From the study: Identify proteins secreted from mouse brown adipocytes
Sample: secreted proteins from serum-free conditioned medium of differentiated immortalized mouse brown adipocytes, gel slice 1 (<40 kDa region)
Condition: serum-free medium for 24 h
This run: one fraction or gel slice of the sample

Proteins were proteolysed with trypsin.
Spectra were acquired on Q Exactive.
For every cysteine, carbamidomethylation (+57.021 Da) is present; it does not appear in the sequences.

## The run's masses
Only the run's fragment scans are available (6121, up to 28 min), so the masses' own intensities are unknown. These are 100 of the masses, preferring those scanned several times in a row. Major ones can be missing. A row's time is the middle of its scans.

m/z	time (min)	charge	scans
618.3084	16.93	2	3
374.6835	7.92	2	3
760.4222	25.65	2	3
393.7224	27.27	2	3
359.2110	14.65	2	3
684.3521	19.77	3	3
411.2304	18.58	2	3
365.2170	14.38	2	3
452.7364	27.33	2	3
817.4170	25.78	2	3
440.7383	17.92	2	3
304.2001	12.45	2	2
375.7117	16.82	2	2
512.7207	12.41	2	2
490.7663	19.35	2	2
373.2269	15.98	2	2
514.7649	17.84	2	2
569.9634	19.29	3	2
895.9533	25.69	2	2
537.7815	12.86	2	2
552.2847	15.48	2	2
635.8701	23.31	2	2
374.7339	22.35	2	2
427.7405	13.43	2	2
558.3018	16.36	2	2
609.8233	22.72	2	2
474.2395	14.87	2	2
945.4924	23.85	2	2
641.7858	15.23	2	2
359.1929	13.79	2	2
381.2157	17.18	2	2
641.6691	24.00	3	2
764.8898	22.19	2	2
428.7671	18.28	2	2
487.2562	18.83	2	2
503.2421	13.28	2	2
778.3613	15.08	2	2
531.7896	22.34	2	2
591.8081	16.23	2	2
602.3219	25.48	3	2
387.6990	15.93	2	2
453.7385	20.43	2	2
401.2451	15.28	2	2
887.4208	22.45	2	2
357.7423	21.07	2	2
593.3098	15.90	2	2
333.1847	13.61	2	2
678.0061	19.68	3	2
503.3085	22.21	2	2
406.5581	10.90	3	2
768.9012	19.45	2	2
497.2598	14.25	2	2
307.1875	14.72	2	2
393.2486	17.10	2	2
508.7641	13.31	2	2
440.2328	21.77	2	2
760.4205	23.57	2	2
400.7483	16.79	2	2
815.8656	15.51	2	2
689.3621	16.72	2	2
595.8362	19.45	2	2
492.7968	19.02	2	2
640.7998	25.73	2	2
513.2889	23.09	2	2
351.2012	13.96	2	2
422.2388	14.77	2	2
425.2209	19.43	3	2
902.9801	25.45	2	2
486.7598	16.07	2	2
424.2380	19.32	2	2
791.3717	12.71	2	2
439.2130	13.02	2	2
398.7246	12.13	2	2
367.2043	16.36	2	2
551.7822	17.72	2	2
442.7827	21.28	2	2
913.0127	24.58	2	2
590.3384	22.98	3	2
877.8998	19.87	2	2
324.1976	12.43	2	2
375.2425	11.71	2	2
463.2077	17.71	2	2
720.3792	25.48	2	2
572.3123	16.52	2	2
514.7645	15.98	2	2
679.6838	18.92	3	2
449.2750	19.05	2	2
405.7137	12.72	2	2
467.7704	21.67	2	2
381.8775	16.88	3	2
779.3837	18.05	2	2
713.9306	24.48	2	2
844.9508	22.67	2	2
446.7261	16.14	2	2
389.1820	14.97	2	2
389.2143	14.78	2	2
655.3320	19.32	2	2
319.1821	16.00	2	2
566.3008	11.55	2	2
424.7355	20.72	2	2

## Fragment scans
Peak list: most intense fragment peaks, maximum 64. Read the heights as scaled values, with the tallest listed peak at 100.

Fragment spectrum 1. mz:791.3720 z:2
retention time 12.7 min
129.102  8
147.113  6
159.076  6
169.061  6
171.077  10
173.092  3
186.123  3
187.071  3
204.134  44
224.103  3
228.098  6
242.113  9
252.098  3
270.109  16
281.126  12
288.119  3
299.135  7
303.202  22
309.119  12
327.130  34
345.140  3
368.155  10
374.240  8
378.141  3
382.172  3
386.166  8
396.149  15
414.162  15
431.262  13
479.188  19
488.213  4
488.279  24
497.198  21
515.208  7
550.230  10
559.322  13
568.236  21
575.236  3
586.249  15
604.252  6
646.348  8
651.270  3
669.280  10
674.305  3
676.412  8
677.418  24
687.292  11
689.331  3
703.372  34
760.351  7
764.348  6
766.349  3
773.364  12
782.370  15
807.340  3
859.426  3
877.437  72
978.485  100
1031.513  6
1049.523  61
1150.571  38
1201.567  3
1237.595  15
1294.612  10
What each peak is:
147.113  y1 +K
204.134  y2 +G
303.202  y3 +V
374.240  y4 +A
431.262  y5 +G
488.279  y6 +G
559.322  y7 +A
646.348  y8 +S
703.372  y9 +G
877.437  y11 +SS
978.485  y12 +T
1049.523  y13 +A
1150.571  y14 +T
1237.595  y15 +S
1294.612  y16 +G
187.071  b2 +EG
288.119  b3 +T
345.140  b4 +G
604.252  b7 +STA
129.102  y1-H2O
186.123  y2-H2O
859.426  y11-H2O
1031.513  y13-H2O
689.331  y17-H2O^2+
169.061  b2-H2O
270.109  b3-H2O
327.130  b4-H2O
414.162  b5-H2O
515.208  b6-H2O
586.249  b7-H2O
687.292  b8-H2O
159.076  a2
782.370  precursor-H2O^2+
173.092  TA internal
Rank 1: EGTGSTATSSGSAGGAVGK
Certainty: 0.99
From: Eukaryotic translation initiation factor 3 subunit H (Eif3h, Q91WK2)

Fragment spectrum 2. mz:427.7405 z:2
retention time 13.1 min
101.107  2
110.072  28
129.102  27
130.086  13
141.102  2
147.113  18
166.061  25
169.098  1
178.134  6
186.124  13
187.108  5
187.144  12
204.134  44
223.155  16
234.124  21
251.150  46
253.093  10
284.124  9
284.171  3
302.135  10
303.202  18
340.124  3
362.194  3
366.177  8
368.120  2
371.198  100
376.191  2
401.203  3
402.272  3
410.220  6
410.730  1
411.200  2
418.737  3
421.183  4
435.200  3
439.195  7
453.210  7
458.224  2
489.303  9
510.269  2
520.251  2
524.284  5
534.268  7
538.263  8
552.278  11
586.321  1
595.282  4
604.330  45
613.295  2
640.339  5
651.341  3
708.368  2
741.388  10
What each peak is:
147.113  y1 +K
204.134  y2 +G
303.202  y3 +V
402.272  y4 +V
489.303  y5 +S
604.330  y6 +D
741.388  y7 +H
371.198  y7^2+
251.150  b2 +LH
366.177  b3 +D
453.210  b4 +S
552.278  b5 +V
651.341  b6 +V
708.368  b7 +G
129.102  y1-H2O
130.086  y1-NH3
186.124  y2-H2O
187.108  y2-NH3
586.321  y6-H2O
362.194  y7-H2O^2+
435.200  b4-H2O
534.268  b5-H2O
223.155  a2
524.284  a5
418.737  precursor-H2O^2+
253.093  HD internal
284.124  DSV-H2O internal
302.135  DSV internal
340.124  HDS internal
401.203  DSVV internal
439.195  HDSV internal
101.107  imm. K
110.072  imm. H
Rank 1: LHDSVVGK
Certainty: 0.99
From: Transcobalamin-2 (Tcn2, O88968)

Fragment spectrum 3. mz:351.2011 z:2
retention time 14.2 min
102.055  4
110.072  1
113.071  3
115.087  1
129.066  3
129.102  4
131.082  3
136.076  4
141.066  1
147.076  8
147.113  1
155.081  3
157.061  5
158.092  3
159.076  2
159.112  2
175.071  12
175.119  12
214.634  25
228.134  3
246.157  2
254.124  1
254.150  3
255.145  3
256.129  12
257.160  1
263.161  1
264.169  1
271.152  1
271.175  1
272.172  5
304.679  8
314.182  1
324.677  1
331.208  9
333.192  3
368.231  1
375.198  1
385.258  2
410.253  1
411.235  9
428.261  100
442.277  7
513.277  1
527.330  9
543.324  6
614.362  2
What each peak is:
175.119  y1 +R
331.208  y3 +GV
428.261  y4 +P
214.634  y4^2+
527.330  y5 +V
264.169  y5^2+
614.362  y6 +S
175.071  b2 +SS
158.092  y1-NH3
257.160  y2-NH3
314.182  y3-NH3
410.253  y4-H2O
411.235  y4-NH3
157.061  b2-H2O
256.129  b3-H2O
147.076  a2
155.081  PG internal
254.150  VPG internal
Rank 1: SSVPGVR
Certainty: 0.99
From: Vimentin (Vim, P20152)

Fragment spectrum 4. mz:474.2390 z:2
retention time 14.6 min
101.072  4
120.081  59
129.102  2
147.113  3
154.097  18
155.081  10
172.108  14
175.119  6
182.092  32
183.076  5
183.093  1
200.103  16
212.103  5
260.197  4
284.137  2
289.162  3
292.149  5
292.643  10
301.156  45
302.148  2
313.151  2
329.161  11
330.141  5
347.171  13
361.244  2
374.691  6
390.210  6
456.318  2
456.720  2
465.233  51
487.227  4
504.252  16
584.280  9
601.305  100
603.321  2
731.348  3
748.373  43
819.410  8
What each peak is:
175.119  y1 +R
289.162  y2 +N
390.210  y3 +T
504.252  y4 +N
601.305  y5 +P
301.156  y5^2+
748.373  y6 +F
374.691  y6^2+
819.410  y7 +A
200.103  b2 +QA
347.171  b3 +F
487.227  y4-NH3
584.280  y5-NH3
292.149  y5-H2O^2+
292.643  y5-NH3^2+
731.348  y6-NH3
182.092  b2-H2O
183.076  b2-NH3
329.161  b3-H2O
330.141  b3-NH3
101.072  a1
172.108  a2
465.233  precursor-H2O^2+
212.103  PN internal
313.151  PNT internal
120.081  imm. F
183.093  b2-H2O iso1
Rank 1: QAFPNTNR
Certainty: 0.99
From: Elongation factor 1-gamma (Eef1g, Q9D8N0)

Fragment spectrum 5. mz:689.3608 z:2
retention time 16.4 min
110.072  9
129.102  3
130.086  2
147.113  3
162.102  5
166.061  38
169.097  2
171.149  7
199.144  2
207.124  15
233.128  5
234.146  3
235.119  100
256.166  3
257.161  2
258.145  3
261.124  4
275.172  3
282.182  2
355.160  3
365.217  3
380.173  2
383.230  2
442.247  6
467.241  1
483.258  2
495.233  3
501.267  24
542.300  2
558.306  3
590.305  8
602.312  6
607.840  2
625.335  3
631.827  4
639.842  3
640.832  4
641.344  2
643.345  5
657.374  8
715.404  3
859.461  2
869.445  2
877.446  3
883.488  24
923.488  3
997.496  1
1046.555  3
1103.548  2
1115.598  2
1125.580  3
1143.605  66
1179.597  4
What each peak is:
147.113  y1 +K
275.172  y2 +Q
501.267  y4 +PE
602.312  y5 +T
715.404  y6 +L
883.488  y8 +PA
442.247  y8^2+
1046.555  y9 +Y
1143.605  y10 +P
640.832  y11^2+ +H
235.119  b2 +PH
495.233  b4 +PY
877.446  b8
1103.548  b10 +PE
129.102  y1-H2O
130.086  y1-NH3
257.161  y2-H2O
258.145  y2-NH3
483.258  y4-H2O
1125.580  y10-H2O
631.827  y11-H2O^2+
207.124  a2
467.241  a4
169.097  PA internal
233.128  PY-CO internal
261.124  PY internal
282.182  PAL internal
355.160  PEQ internal
383.230  PALT internal
542.300  PYPAL internal
643.345  PYPALT internal
110.072  imm. H
Rank 1: PHPYPALTPEQK
Certainty: 0.99
From: Fructose-bisphosphate aldolase A (Aldoa, P05064)

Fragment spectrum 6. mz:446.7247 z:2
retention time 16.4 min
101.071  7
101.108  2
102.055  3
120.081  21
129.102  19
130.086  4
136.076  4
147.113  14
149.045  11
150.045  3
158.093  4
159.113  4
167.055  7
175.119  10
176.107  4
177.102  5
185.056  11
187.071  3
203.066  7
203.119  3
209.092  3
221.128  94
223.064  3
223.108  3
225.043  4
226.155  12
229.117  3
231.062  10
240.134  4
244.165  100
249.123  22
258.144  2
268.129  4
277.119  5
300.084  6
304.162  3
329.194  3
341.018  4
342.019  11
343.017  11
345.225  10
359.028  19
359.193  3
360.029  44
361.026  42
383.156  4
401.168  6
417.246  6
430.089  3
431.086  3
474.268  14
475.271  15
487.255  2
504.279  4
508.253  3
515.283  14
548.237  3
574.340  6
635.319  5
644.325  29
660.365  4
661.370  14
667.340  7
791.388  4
What each peak is:
147.113  y1 +K
244.165  y2 +P
359.193  y3 +D
515.283  y5 +GV
258.144  y5^2+
644.325  y6 +E
791.388  y7 +F
249.123  b2 +TF
129.102  y1-H2O
130.086  y1-NH3
226.155  y2-H2O
221.128  a2
187.071  EG internal
277.119  FE internal
401.168  EGVD internal
101.108  imm. K
102.055  imm. E
120.081  imm. F
Rank 1: TFEGVDPK
Certainty: 0.99
From: Rab GDP dissociation inhibitor beta (Gdi2, Q61598)

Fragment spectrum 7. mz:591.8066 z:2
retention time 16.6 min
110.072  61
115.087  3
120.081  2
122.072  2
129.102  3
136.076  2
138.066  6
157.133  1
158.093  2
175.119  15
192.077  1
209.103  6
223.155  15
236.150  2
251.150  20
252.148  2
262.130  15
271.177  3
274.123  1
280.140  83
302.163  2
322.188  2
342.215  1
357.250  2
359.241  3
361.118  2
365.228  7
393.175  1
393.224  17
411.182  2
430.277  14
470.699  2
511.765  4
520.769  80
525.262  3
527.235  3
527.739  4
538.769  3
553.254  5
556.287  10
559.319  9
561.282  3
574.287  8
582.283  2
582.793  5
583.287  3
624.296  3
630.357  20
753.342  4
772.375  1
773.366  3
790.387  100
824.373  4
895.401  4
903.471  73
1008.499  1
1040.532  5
What each peak is:
175.119  y1 +R
359.241  y3 +AL
430.277  y4 +A
559.319  y5 +E
630.357  y6 +A
790.387  y7 +C
903.471  y8 +L
1040.532  y9 +H
520.769  y9^2+
556.287  y10^2+ +A
280.140  b3 +AAH
393.224  b4 +L
553.254  b5 +C
624.296  b6 +A
753.342  b7 +E
824.373  b8 +A
895.401  b9 +A
1008.499  b10 +L
158.093  y1-NH3
271.177  y2-NH3
342.215  y3-NH3
772.375  y7-H2O
773.366  y7-NH3
511.765  y9-H2O^2+
262.130  b3-H2O
115.087  a2
252.148  a3
365.228  a4
525.262  a5
583.287  precursor-NH3^2+
209.103  AH internal
223.155  HL-CO internal
251.150  HL internal
274.123  LC internal
322.188  AHL internal
361.118  CAE internal
411.182  HLC internal
110.072  imm. H
Rank 1: AAHLCAEAALR
Certainty: 0.99
From: Proliferation-associated protein 2G4 (Pa2g4, P50580)

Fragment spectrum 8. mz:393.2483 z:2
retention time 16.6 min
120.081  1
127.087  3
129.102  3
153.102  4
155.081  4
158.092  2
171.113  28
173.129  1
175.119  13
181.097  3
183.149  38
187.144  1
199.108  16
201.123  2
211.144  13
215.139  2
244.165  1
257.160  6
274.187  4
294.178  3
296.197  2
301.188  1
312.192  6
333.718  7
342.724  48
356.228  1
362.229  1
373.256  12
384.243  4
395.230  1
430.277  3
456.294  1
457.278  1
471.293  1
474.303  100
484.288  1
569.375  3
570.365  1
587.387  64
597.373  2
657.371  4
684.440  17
What each peak is:
175.119  y1 +R
274.187  y2 +V
373.256  y3 +V
474.303  y4 +T
587.387  y5 +I
684.440  y6 +P
342.724  y6^2+
199.108  b2 +TP
312.192  b3 +I
158.092  y1-NH3
257.160  y2-NH3
356.228  y3-NH3
456.294  y4-H2O
457.278  y4-NH3
569.375  y5-H2O
570.365  y5-NH3
333.718  y6-H2O^2+
181.097  b2-H2O
294.178  b3-H2O
395.230  b4-H2O
171.113  a2
384.243  precursor-H2O^2+
173.129  TV-CO internal
183.149  PI-CO internal
187.144  IT-CO internal
201.123  TV internal
211.144  PI internal
215.139  IT internal
Rank 1: TPITVVR
Certainty: 0.99
From: Gelsolin (Gsn, P13020)

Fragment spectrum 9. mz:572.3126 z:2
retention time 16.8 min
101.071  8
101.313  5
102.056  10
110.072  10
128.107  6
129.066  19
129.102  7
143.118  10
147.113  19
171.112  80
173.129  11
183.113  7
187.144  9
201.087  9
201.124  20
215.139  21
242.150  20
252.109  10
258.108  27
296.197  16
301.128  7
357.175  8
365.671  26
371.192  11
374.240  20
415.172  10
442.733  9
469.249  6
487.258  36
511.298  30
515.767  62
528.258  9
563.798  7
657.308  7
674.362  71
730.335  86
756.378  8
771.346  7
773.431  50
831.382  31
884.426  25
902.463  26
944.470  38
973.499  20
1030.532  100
What each peak is:
147.113  y1 +K
374.240  y3 +NL
511.298  y4 +H
674.362  y5 +Y
773.431  y6 +V
487.258  y8^2+ +AE
1030.532  y9 +G
515.767  y9^2+
171.112  b2 +IG
242.150  b3 +A
371.192  b4 +E
884.426  b8
129.102  y1-H2O
442.733  y7-H2O^2+
143.118  a2
563.798  precursor-NH3^2+
101.071  GA-CO internal
129.066  GA internal
201.087  AE internal
252.109  HN internal
258.108  GAE internal
301.128  YH internal
357.175  GAEV internal
415.172  YHN internal
528.258  YHNL internal
102.056  imm. E
110.072  imm. H
Rank 1: IGAEVYHNLK
Certainty: 0.99
From: Alpha-enolase (Eno1, P17182)

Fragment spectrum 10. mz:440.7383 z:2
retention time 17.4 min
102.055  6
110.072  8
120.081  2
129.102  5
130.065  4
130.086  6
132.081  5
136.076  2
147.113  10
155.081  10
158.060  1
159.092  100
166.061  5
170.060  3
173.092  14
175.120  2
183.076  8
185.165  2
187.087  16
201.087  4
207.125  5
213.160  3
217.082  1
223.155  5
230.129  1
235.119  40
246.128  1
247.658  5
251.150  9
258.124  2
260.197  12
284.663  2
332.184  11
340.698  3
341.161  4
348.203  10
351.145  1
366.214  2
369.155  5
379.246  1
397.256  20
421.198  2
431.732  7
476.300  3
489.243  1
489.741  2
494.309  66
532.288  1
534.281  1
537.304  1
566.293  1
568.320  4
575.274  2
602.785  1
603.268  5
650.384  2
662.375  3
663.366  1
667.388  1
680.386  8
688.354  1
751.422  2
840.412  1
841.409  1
What each peak is:
147.113  y1 +K
260.197  y2 +I
397.256  y3 +H
494.309  y4 +P
247.658  y4^2+
680.386  y5 +W
340.698  y5^2+
751.422  y6 +A
201.087  b2 +EA
129.102  y1-H2O
130.086  y1-NH3
379.246  y3-H2O
476.300  y4-H2O
663.366  y5-NH3
332.184  y5-NH3^2+
183.076  b2-H2O
369.155  b3-H2O
603.268  b5-H2O
102.055  a1
173.092  a2
431.732  precursor-H2O^2+
207.125  PH-CO internal
223.155  HI-CO internal
230.129  AW-CO internal
235.119  PH internal
251.150  HI internal
258.124  AW internal
348.203  PHI internal
421.198  WPH internal
534.281  WPHI internal
110.072  imm. H
159.092  imm. W
Rank 1: EAWPHIK
Certainty: 0.99
From: 6-phosphogluconate dehydrogenase, decarboxylating (Pgd, Q9DCD0)

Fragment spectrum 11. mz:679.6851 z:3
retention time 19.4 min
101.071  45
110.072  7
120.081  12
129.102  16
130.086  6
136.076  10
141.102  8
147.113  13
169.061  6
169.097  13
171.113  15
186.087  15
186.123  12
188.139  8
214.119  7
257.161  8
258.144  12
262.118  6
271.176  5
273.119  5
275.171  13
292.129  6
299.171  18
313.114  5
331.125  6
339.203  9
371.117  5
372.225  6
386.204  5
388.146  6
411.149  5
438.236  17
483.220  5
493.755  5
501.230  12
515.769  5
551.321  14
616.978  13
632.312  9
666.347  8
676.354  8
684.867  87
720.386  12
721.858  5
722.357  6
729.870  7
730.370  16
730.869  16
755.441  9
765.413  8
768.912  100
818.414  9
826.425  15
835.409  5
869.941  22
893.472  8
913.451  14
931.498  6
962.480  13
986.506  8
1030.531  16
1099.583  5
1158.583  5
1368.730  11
What each peak is:
147.113  y1 +K
275.171  y2 +Q
438.236  y3 +Y
551.321  y4 +I
666.347  y5 +D
765.413  y6 +V
893.472  y7 +Q
1030.531  y8 +H
515.769  y8^2+
1158.583  y9 +Q
1368.730  y11 +PL
684.867  y11^2+
720.386  y12^2+ +A
768.912  y13^2+ +P
826.425  y14^2+ +D
869.941  y15^2+ +S
962.480  y17^2+ +GQ
171.113  b2 +LG
299.171  b3 +Q
386.204  b4 +S
501.230  b5 +D
129.102  y1-H2O
130.086  y1-NH3
257.161  y2-H2O
258.144  y2-NH3
676.354  y11-NH3^2+
483.220  b5-H2O
271.176  a3
141.102  PA-CO internal
169.097  PA internal
186.087  GQ internal
273.119  GQS internal
292.129  YQ internal
313.114  QSD-H2O internal
331.125  QSD internal
339.203  PLQ internal
388.146  GQSD internal
101.071  imm. Q
110.072  imm. H
136.076  imm. Y
Rank 1: LGQSDPAPLQHQVDIYQK
Certainty: 0.99
From: Transketolase (Tkt, P40142)

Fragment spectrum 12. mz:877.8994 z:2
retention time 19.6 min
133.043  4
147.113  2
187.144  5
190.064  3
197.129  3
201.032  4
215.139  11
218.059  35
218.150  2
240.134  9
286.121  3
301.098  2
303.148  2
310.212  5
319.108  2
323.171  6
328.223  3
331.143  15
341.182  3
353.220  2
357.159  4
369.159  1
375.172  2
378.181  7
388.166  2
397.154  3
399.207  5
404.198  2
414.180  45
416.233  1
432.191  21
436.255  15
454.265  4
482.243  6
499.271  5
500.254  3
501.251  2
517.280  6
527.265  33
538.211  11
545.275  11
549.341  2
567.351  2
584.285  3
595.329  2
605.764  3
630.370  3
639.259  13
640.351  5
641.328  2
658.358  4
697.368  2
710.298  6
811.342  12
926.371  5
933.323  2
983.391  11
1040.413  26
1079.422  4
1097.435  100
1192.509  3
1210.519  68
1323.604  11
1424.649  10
What each peak is:
147.113  y1 +K
218.150  y2 +A
378.181  y3 +C
538.211  y4 +C
639.259  y5 +T
710.298  y6 +A
811.342  y7 +T
926.371  y8 +D
983.391  y9 +G
1040.413  y10 +G
1097.435  y11 +G
1210.519  y12 +I
605.764  y12^2+
1323.604  y13 +I
1424.649  y14 +T
218.059  b2 +GC
331.143  b3 +I
432.191  b4 +T
545.275  b5 +I
658.358  b6 +I
1079.422  y11-H2O
1192.509  y12-H2O
414.180  b4-H2O
527.265  b5-H2O
640.351  b6-H2O
697.368  b7-H2O
190.064  a2
303.148  a3
404.198  a4
517.280  a5
187.144  IT-CO internal
197.129  IT-H2O internal
215.139  IT internal
310.212  ITI-H2O internal
328.223  ITI internal
357.159  CIT-H2O internal
375.172  CIT internal
133.043  imm. C(cam)
Rank 1: GCITIIGGGDTATCCAK
Certainty: 0.99
From: Phosphoglycerate kinase 1 (Pgk1, P09411)

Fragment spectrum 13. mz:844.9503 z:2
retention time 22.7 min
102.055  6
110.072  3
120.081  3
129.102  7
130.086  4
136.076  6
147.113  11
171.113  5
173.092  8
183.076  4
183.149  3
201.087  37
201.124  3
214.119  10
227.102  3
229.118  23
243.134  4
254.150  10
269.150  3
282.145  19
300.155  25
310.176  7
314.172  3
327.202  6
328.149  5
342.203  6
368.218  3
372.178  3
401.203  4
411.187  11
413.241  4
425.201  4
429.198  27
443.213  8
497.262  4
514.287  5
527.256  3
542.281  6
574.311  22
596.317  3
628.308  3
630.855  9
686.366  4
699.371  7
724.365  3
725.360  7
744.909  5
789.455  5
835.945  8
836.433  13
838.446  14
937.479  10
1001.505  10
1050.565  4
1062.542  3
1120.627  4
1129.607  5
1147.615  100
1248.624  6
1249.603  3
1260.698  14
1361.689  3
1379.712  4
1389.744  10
What each peak is:
147.113  y1 +K
310.176  y2 +Y
699.371  y5 +FEL
836.433  y6 +H
937.479  y7 +T
1050.565  y8 +L
1147.615  y9 +P
574.311  y9^2+
1260.698  y10 +L
630.855  y10^2+
1389.744  y11 +E
744.909  y12^2+ +V
201.087  b2 +EA
300.155  b3 +V
429.198  b4 +E
542.281  b5 +L
1379.712  b12
129.102  y1-H2O
130.086  y1-NH3
1129.607  y9-H2O
686.366  y11-H2O^2+
183.076  b2-H2O
282.145  b3-H2O
411.187  b4-H2O
1248.624  b11-H2O
102.055  a1
173.092  a2
401.203  a4
514.287  a5
835.945  precursor-H2O^2+
171.113  AV internal
201.124  VE-CO internal
229.118  VE internal
243.134  EL internal
342.203  VEL internal
413.241  AVEL internal
596.317  PLTHF internal
725.360  PLTHFE internal
110.072  imm. H
120.081  imm. F
136.076  imm. Y
Rank 1: EAVELPLTHFELYK
Certainty: 0.99
From: 26S proteasome regulatory subunit 6B (Psmc4, P54775)

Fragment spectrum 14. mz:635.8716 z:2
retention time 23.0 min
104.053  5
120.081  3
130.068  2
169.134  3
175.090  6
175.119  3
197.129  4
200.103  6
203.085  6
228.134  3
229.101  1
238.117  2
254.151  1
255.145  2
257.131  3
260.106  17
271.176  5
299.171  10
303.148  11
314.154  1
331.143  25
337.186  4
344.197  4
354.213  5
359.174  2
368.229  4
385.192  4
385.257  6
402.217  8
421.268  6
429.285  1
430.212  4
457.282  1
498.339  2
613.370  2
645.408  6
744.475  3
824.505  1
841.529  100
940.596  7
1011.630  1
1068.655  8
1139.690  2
What each peak is:
175.119  y1 +R
385.257  y3 +PL
498.339  y4 +I
645.408  y5 +F
744.475  y6 +V
841.529  y7 +P
421.268  y7^2+
940.596  y8 +V
1011.630  y9 +A
1068.655  y10 +G
1139.690  y11 +A
203.085  b2 +MA
260.106  b3 +G
331.143  b4 +A
430.212  b5 +V
271.176  y2-NH3
368.229  y3-NH3
824.505  y7-NH3
175.090  a2
303.148  a4
402.217  a5
169.134  VP-CO internal
197.129  VP internal
200.103  AGA internal
228.134  GAV internal
299.171  AGAV internal
344.197  PVF internal
457.282  PVFI internal
104.053  imm. M
120.081  imm. F
Rank 1: MAGAVPVFIPLR
Certainty: 0.99
From: Kynurenine--oxoglutarate transaminase 3 (Kyat3, Q71RI9)

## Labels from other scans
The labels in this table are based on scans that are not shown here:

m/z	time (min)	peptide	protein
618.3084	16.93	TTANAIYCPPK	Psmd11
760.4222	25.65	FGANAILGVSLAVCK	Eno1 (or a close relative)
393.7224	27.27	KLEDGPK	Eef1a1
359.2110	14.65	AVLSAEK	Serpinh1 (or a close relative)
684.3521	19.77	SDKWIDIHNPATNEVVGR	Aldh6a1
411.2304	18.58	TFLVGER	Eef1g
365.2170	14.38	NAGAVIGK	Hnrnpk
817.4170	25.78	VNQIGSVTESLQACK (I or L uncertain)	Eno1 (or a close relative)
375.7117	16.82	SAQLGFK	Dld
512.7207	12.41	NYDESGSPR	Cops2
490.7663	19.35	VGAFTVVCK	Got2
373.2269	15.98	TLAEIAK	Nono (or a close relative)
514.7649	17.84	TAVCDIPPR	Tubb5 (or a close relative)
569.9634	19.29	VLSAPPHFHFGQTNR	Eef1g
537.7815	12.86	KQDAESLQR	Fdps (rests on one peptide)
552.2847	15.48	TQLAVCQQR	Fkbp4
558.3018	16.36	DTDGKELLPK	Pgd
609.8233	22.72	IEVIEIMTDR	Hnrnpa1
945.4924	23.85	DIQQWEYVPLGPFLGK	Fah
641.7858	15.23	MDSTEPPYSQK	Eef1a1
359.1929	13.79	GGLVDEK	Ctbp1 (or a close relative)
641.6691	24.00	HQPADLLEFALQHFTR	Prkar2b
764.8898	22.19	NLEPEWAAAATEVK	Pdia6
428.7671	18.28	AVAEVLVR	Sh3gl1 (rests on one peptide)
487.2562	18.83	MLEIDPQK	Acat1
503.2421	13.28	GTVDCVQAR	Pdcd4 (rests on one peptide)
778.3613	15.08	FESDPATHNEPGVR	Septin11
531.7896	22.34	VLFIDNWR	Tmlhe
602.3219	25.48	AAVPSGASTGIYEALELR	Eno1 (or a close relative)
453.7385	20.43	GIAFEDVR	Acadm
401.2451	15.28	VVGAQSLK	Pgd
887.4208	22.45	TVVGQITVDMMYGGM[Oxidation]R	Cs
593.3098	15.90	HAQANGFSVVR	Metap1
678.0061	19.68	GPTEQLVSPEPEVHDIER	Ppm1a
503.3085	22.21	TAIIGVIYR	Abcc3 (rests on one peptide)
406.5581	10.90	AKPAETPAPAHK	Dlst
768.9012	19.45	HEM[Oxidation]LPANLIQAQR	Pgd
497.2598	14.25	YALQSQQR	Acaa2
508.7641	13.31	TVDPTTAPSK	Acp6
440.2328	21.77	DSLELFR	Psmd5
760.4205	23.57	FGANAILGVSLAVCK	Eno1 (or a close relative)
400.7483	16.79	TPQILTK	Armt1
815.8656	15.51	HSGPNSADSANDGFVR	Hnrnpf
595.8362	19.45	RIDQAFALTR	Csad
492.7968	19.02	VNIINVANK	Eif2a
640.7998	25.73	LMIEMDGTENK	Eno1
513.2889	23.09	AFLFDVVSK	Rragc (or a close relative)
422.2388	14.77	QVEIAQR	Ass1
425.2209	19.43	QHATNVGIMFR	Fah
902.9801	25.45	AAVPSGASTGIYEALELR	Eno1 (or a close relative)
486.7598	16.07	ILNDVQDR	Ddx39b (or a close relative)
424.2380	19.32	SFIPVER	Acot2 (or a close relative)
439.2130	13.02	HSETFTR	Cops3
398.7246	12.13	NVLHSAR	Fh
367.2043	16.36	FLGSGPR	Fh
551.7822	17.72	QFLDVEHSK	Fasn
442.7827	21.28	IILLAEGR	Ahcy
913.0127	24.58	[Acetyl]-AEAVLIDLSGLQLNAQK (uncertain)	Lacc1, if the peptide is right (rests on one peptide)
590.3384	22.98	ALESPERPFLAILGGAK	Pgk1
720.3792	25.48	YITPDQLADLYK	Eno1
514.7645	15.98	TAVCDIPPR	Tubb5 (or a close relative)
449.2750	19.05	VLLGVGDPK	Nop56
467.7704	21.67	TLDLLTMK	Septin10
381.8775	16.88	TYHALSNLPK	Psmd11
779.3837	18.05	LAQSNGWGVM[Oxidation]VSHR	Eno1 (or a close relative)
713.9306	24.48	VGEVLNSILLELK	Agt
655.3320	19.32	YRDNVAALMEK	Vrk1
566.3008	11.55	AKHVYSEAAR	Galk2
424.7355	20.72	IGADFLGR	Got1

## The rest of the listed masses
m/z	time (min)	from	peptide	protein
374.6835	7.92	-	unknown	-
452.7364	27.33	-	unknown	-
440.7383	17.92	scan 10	EAWPHIK	Pgd
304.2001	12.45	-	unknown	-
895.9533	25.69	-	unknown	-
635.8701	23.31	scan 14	MAGAVPVFIPLR	Kyat3
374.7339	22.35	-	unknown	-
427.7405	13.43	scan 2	LHDSVVGK	Tcn2
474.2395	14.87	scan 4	QAFPNTNR	Eef1g
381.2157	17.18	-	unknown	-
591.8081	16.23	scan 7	AAHLCAEAALR	Pa2g4
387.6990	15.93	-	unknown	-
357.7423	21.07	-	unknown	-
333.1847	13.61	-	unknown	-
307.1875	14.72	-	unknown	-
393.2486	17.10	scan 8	TPITVVR	Gsn
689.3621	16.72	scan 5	PHPYPALTPEQK	Aldoa
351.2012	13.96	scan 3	SSVPGVR	Vim
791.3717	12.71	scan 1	EGTGSTATSSGSAGGAVGK	Eif3h
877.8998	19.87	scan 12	GCITIIGGGDTATCCAK	Pgk1
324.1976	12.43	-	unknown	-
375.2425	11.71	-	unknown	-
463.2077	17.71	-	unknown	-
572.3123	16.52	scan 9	IGAEVYHNLK	Eno1
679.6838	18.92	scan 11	LGQSDPAPLQHQVDIYQK	Tkt
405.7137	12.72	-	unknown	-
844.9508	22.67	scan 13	EAVELPLTHFELYK	Psmc4
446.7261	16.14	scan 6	TFEGVDPK	Gdi2
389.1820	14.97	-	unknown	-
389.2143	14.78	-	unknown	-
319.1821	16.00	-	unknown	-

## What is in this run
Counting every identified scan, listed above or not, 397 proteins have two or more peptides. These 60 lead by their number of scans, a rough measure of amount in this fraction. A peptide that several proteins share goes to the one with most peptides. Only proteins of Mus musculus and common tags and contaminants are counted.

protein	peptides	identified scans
Alpha-enolase (Eno1, P17182)	42	124
Phosphoglycerate kinase 1 (Pgk1, P09411)	47	118
Elongation factor 1-alpha 1 (Eef1a1, P10126)	32	76
Fructose-bisphosphate aldolase A (Aldoa, P05064)	36	72
6-phosphogluconate dehydrogenase, decarboxylating (Pgd, Q9DCD0)	38	65
Rab GDP dissociation inhibitor beta (Gdi2, Q61598)	38	64
Gelsolin (Gsn, P13020)	35	59
Isocitrate dehydrogenase [NADP] cytoplasmic (Idh1, O88844)	34	56
Elongation factor 1-gamma (Eef1g, Q9D8N0)	32	53
Actin, cytoplasmic 2 (Actg1, P63260)	25	45
Tubulin beta-5 chain (Tubb5, P99024)	23	45
Eukaryotic initiation factor 4A-I (Eif4a1, P60843)	26	41
Glutamine synthetase (Glul, P15105)	25	41
Acetyl-CoA acetyltransferase, mitochondrial (Acat1, Q8QZT1)	24	40
Citrate synthase, mitochondrial (Cs, Q9CZU6)	23	40
Adenosylhomocysteinase (Ahcy, P50247)	26	38
Fumarate hydratase, mitochondrial (Fh, P97807)	22	38
Prelamin-A/C (Lmna, P48678)	25	36
Eukaryotic translation initiation factor 2 subunit 3, X-linked (Eif2s3x, Q9Z0N1)	24	36
26S proteasome regulatory subunit 7 (Psmc2, P46471)	29	35
Platelet-activating factor acetylhydrolase IB subunit beta (Pafah1b1, P63005)	23	34
Tubulin alpha-1B chain (Tuba1b, P05213) (or a close relative)	20	34
Vimentin (Vim, P20152)	29	33
Proliferation-associated protein 2G4 (Pa2g4, P50580)	24	33
Cysteine sulfinic acid decarboxylase (Csad, Q9DBE0)	22	33
26S proteasome non-ATPase regulatory subunit 11 (Psmd11, Q8BG32)	26	32
cAMP-dependent protein kinase type II-beta regulatory subunit (Prkar2b, P31324)	21	32
Acyl-coenzyme A thioesterase 2, mitochondrial (Acot2, Q9QYR9)	22	31
Serpin H1 (Serpinh1, P19324)	18	31
Lupus La protein homolog (Ssb, P32067)	23	29
Aspartyl aminopeptidase (Dnpep, Q9Z2W0)	18	29
Bifunctional phosphoribosylaminoimidazole carboxylase/phosphoribosylaminoimidazole succinocarboxamide synthetase (Paics, Q9DCL9)	22	28
Spliceosome RNA helicase Ddx39b (Ddx39b, Q9Z1N5)	21	28
26S proteasome non-ATPase regulatory subunit 12 (Psmd12, Q9D8W5)	21	28
26S proteasome regulatory subunit 6B (Psmc4, P54775)	21	28
COP9 signalosome complex subunit 2 (Cops2, P61202)	20	28
3-ketoacyl-CoA thiolase, mitochondrial (Acaa2, Q8BWT1)	19	28
Isocitrate dehydrogenase [NADP], mitochondrial (Idh2, P54071)	21	27
Actin-related protein 3 (Actr3, Q99JY9)	21	27
Aspartate aminotransferase, mitochondrial (Got2, P05202)	20	27
26S proteasome regulatory subunit 6A (Psmc3, O88685)	19	27
Bleomycin hydrolase (Blmh, Q8R016)	19	27
Long-chain specific acyl-CoA dehydrogenase, mitochondrial (Acadl, P51174)	19	27
Y-box-binding protein 1 (Ybx1, P62960)	16	27
Obg-like ATPase 1 (Ola1, Q9CZ30)	19	26
Hormone-sensitive lipase (Lipe, P54310)	18	26
Cathepsin B (Ctsb, P10605)	16	26
Aspartate aminotransferase, cytoplasmic (Got1, P05201)	21	25
COP9 signalosome complex subunit 4 (Cops4, O88544)	21	25
Eukaryotic translation initiation factor 3 subunit E (Eif3e, P60229)	20	25
Ribonuclease inhibitor (Rnh1, Q91VI7)	17	24
ATP synthase F(1) complex catalytic subunit beta, mitochondrial (Atp5f1b, P56480)	17	24
Heterogeneous nuclear ribonucleoprotein D0 (Hnrnpd, Q60668)	15	24
Heterogeneous nuclear ribonucleoprotein F (Hnrnpf, Q9Z2X1)	15	24
AP-2 complex subunit mu (Ap2m1, P84091)	19	23
Peptidyl-prolyl cis-trans isomerase D (Ppid, Q9CR16)	18	23
Hsc70-interacting protein (St13, Q99L47)	15	23
Fumarylacetoacetase (Fah, P35505)	13	23
Pyruvate kinase PKM (Pkm, P52480)	20	22
EH domain-containing protein 2 (Ehd2, Q8BH64)	19	22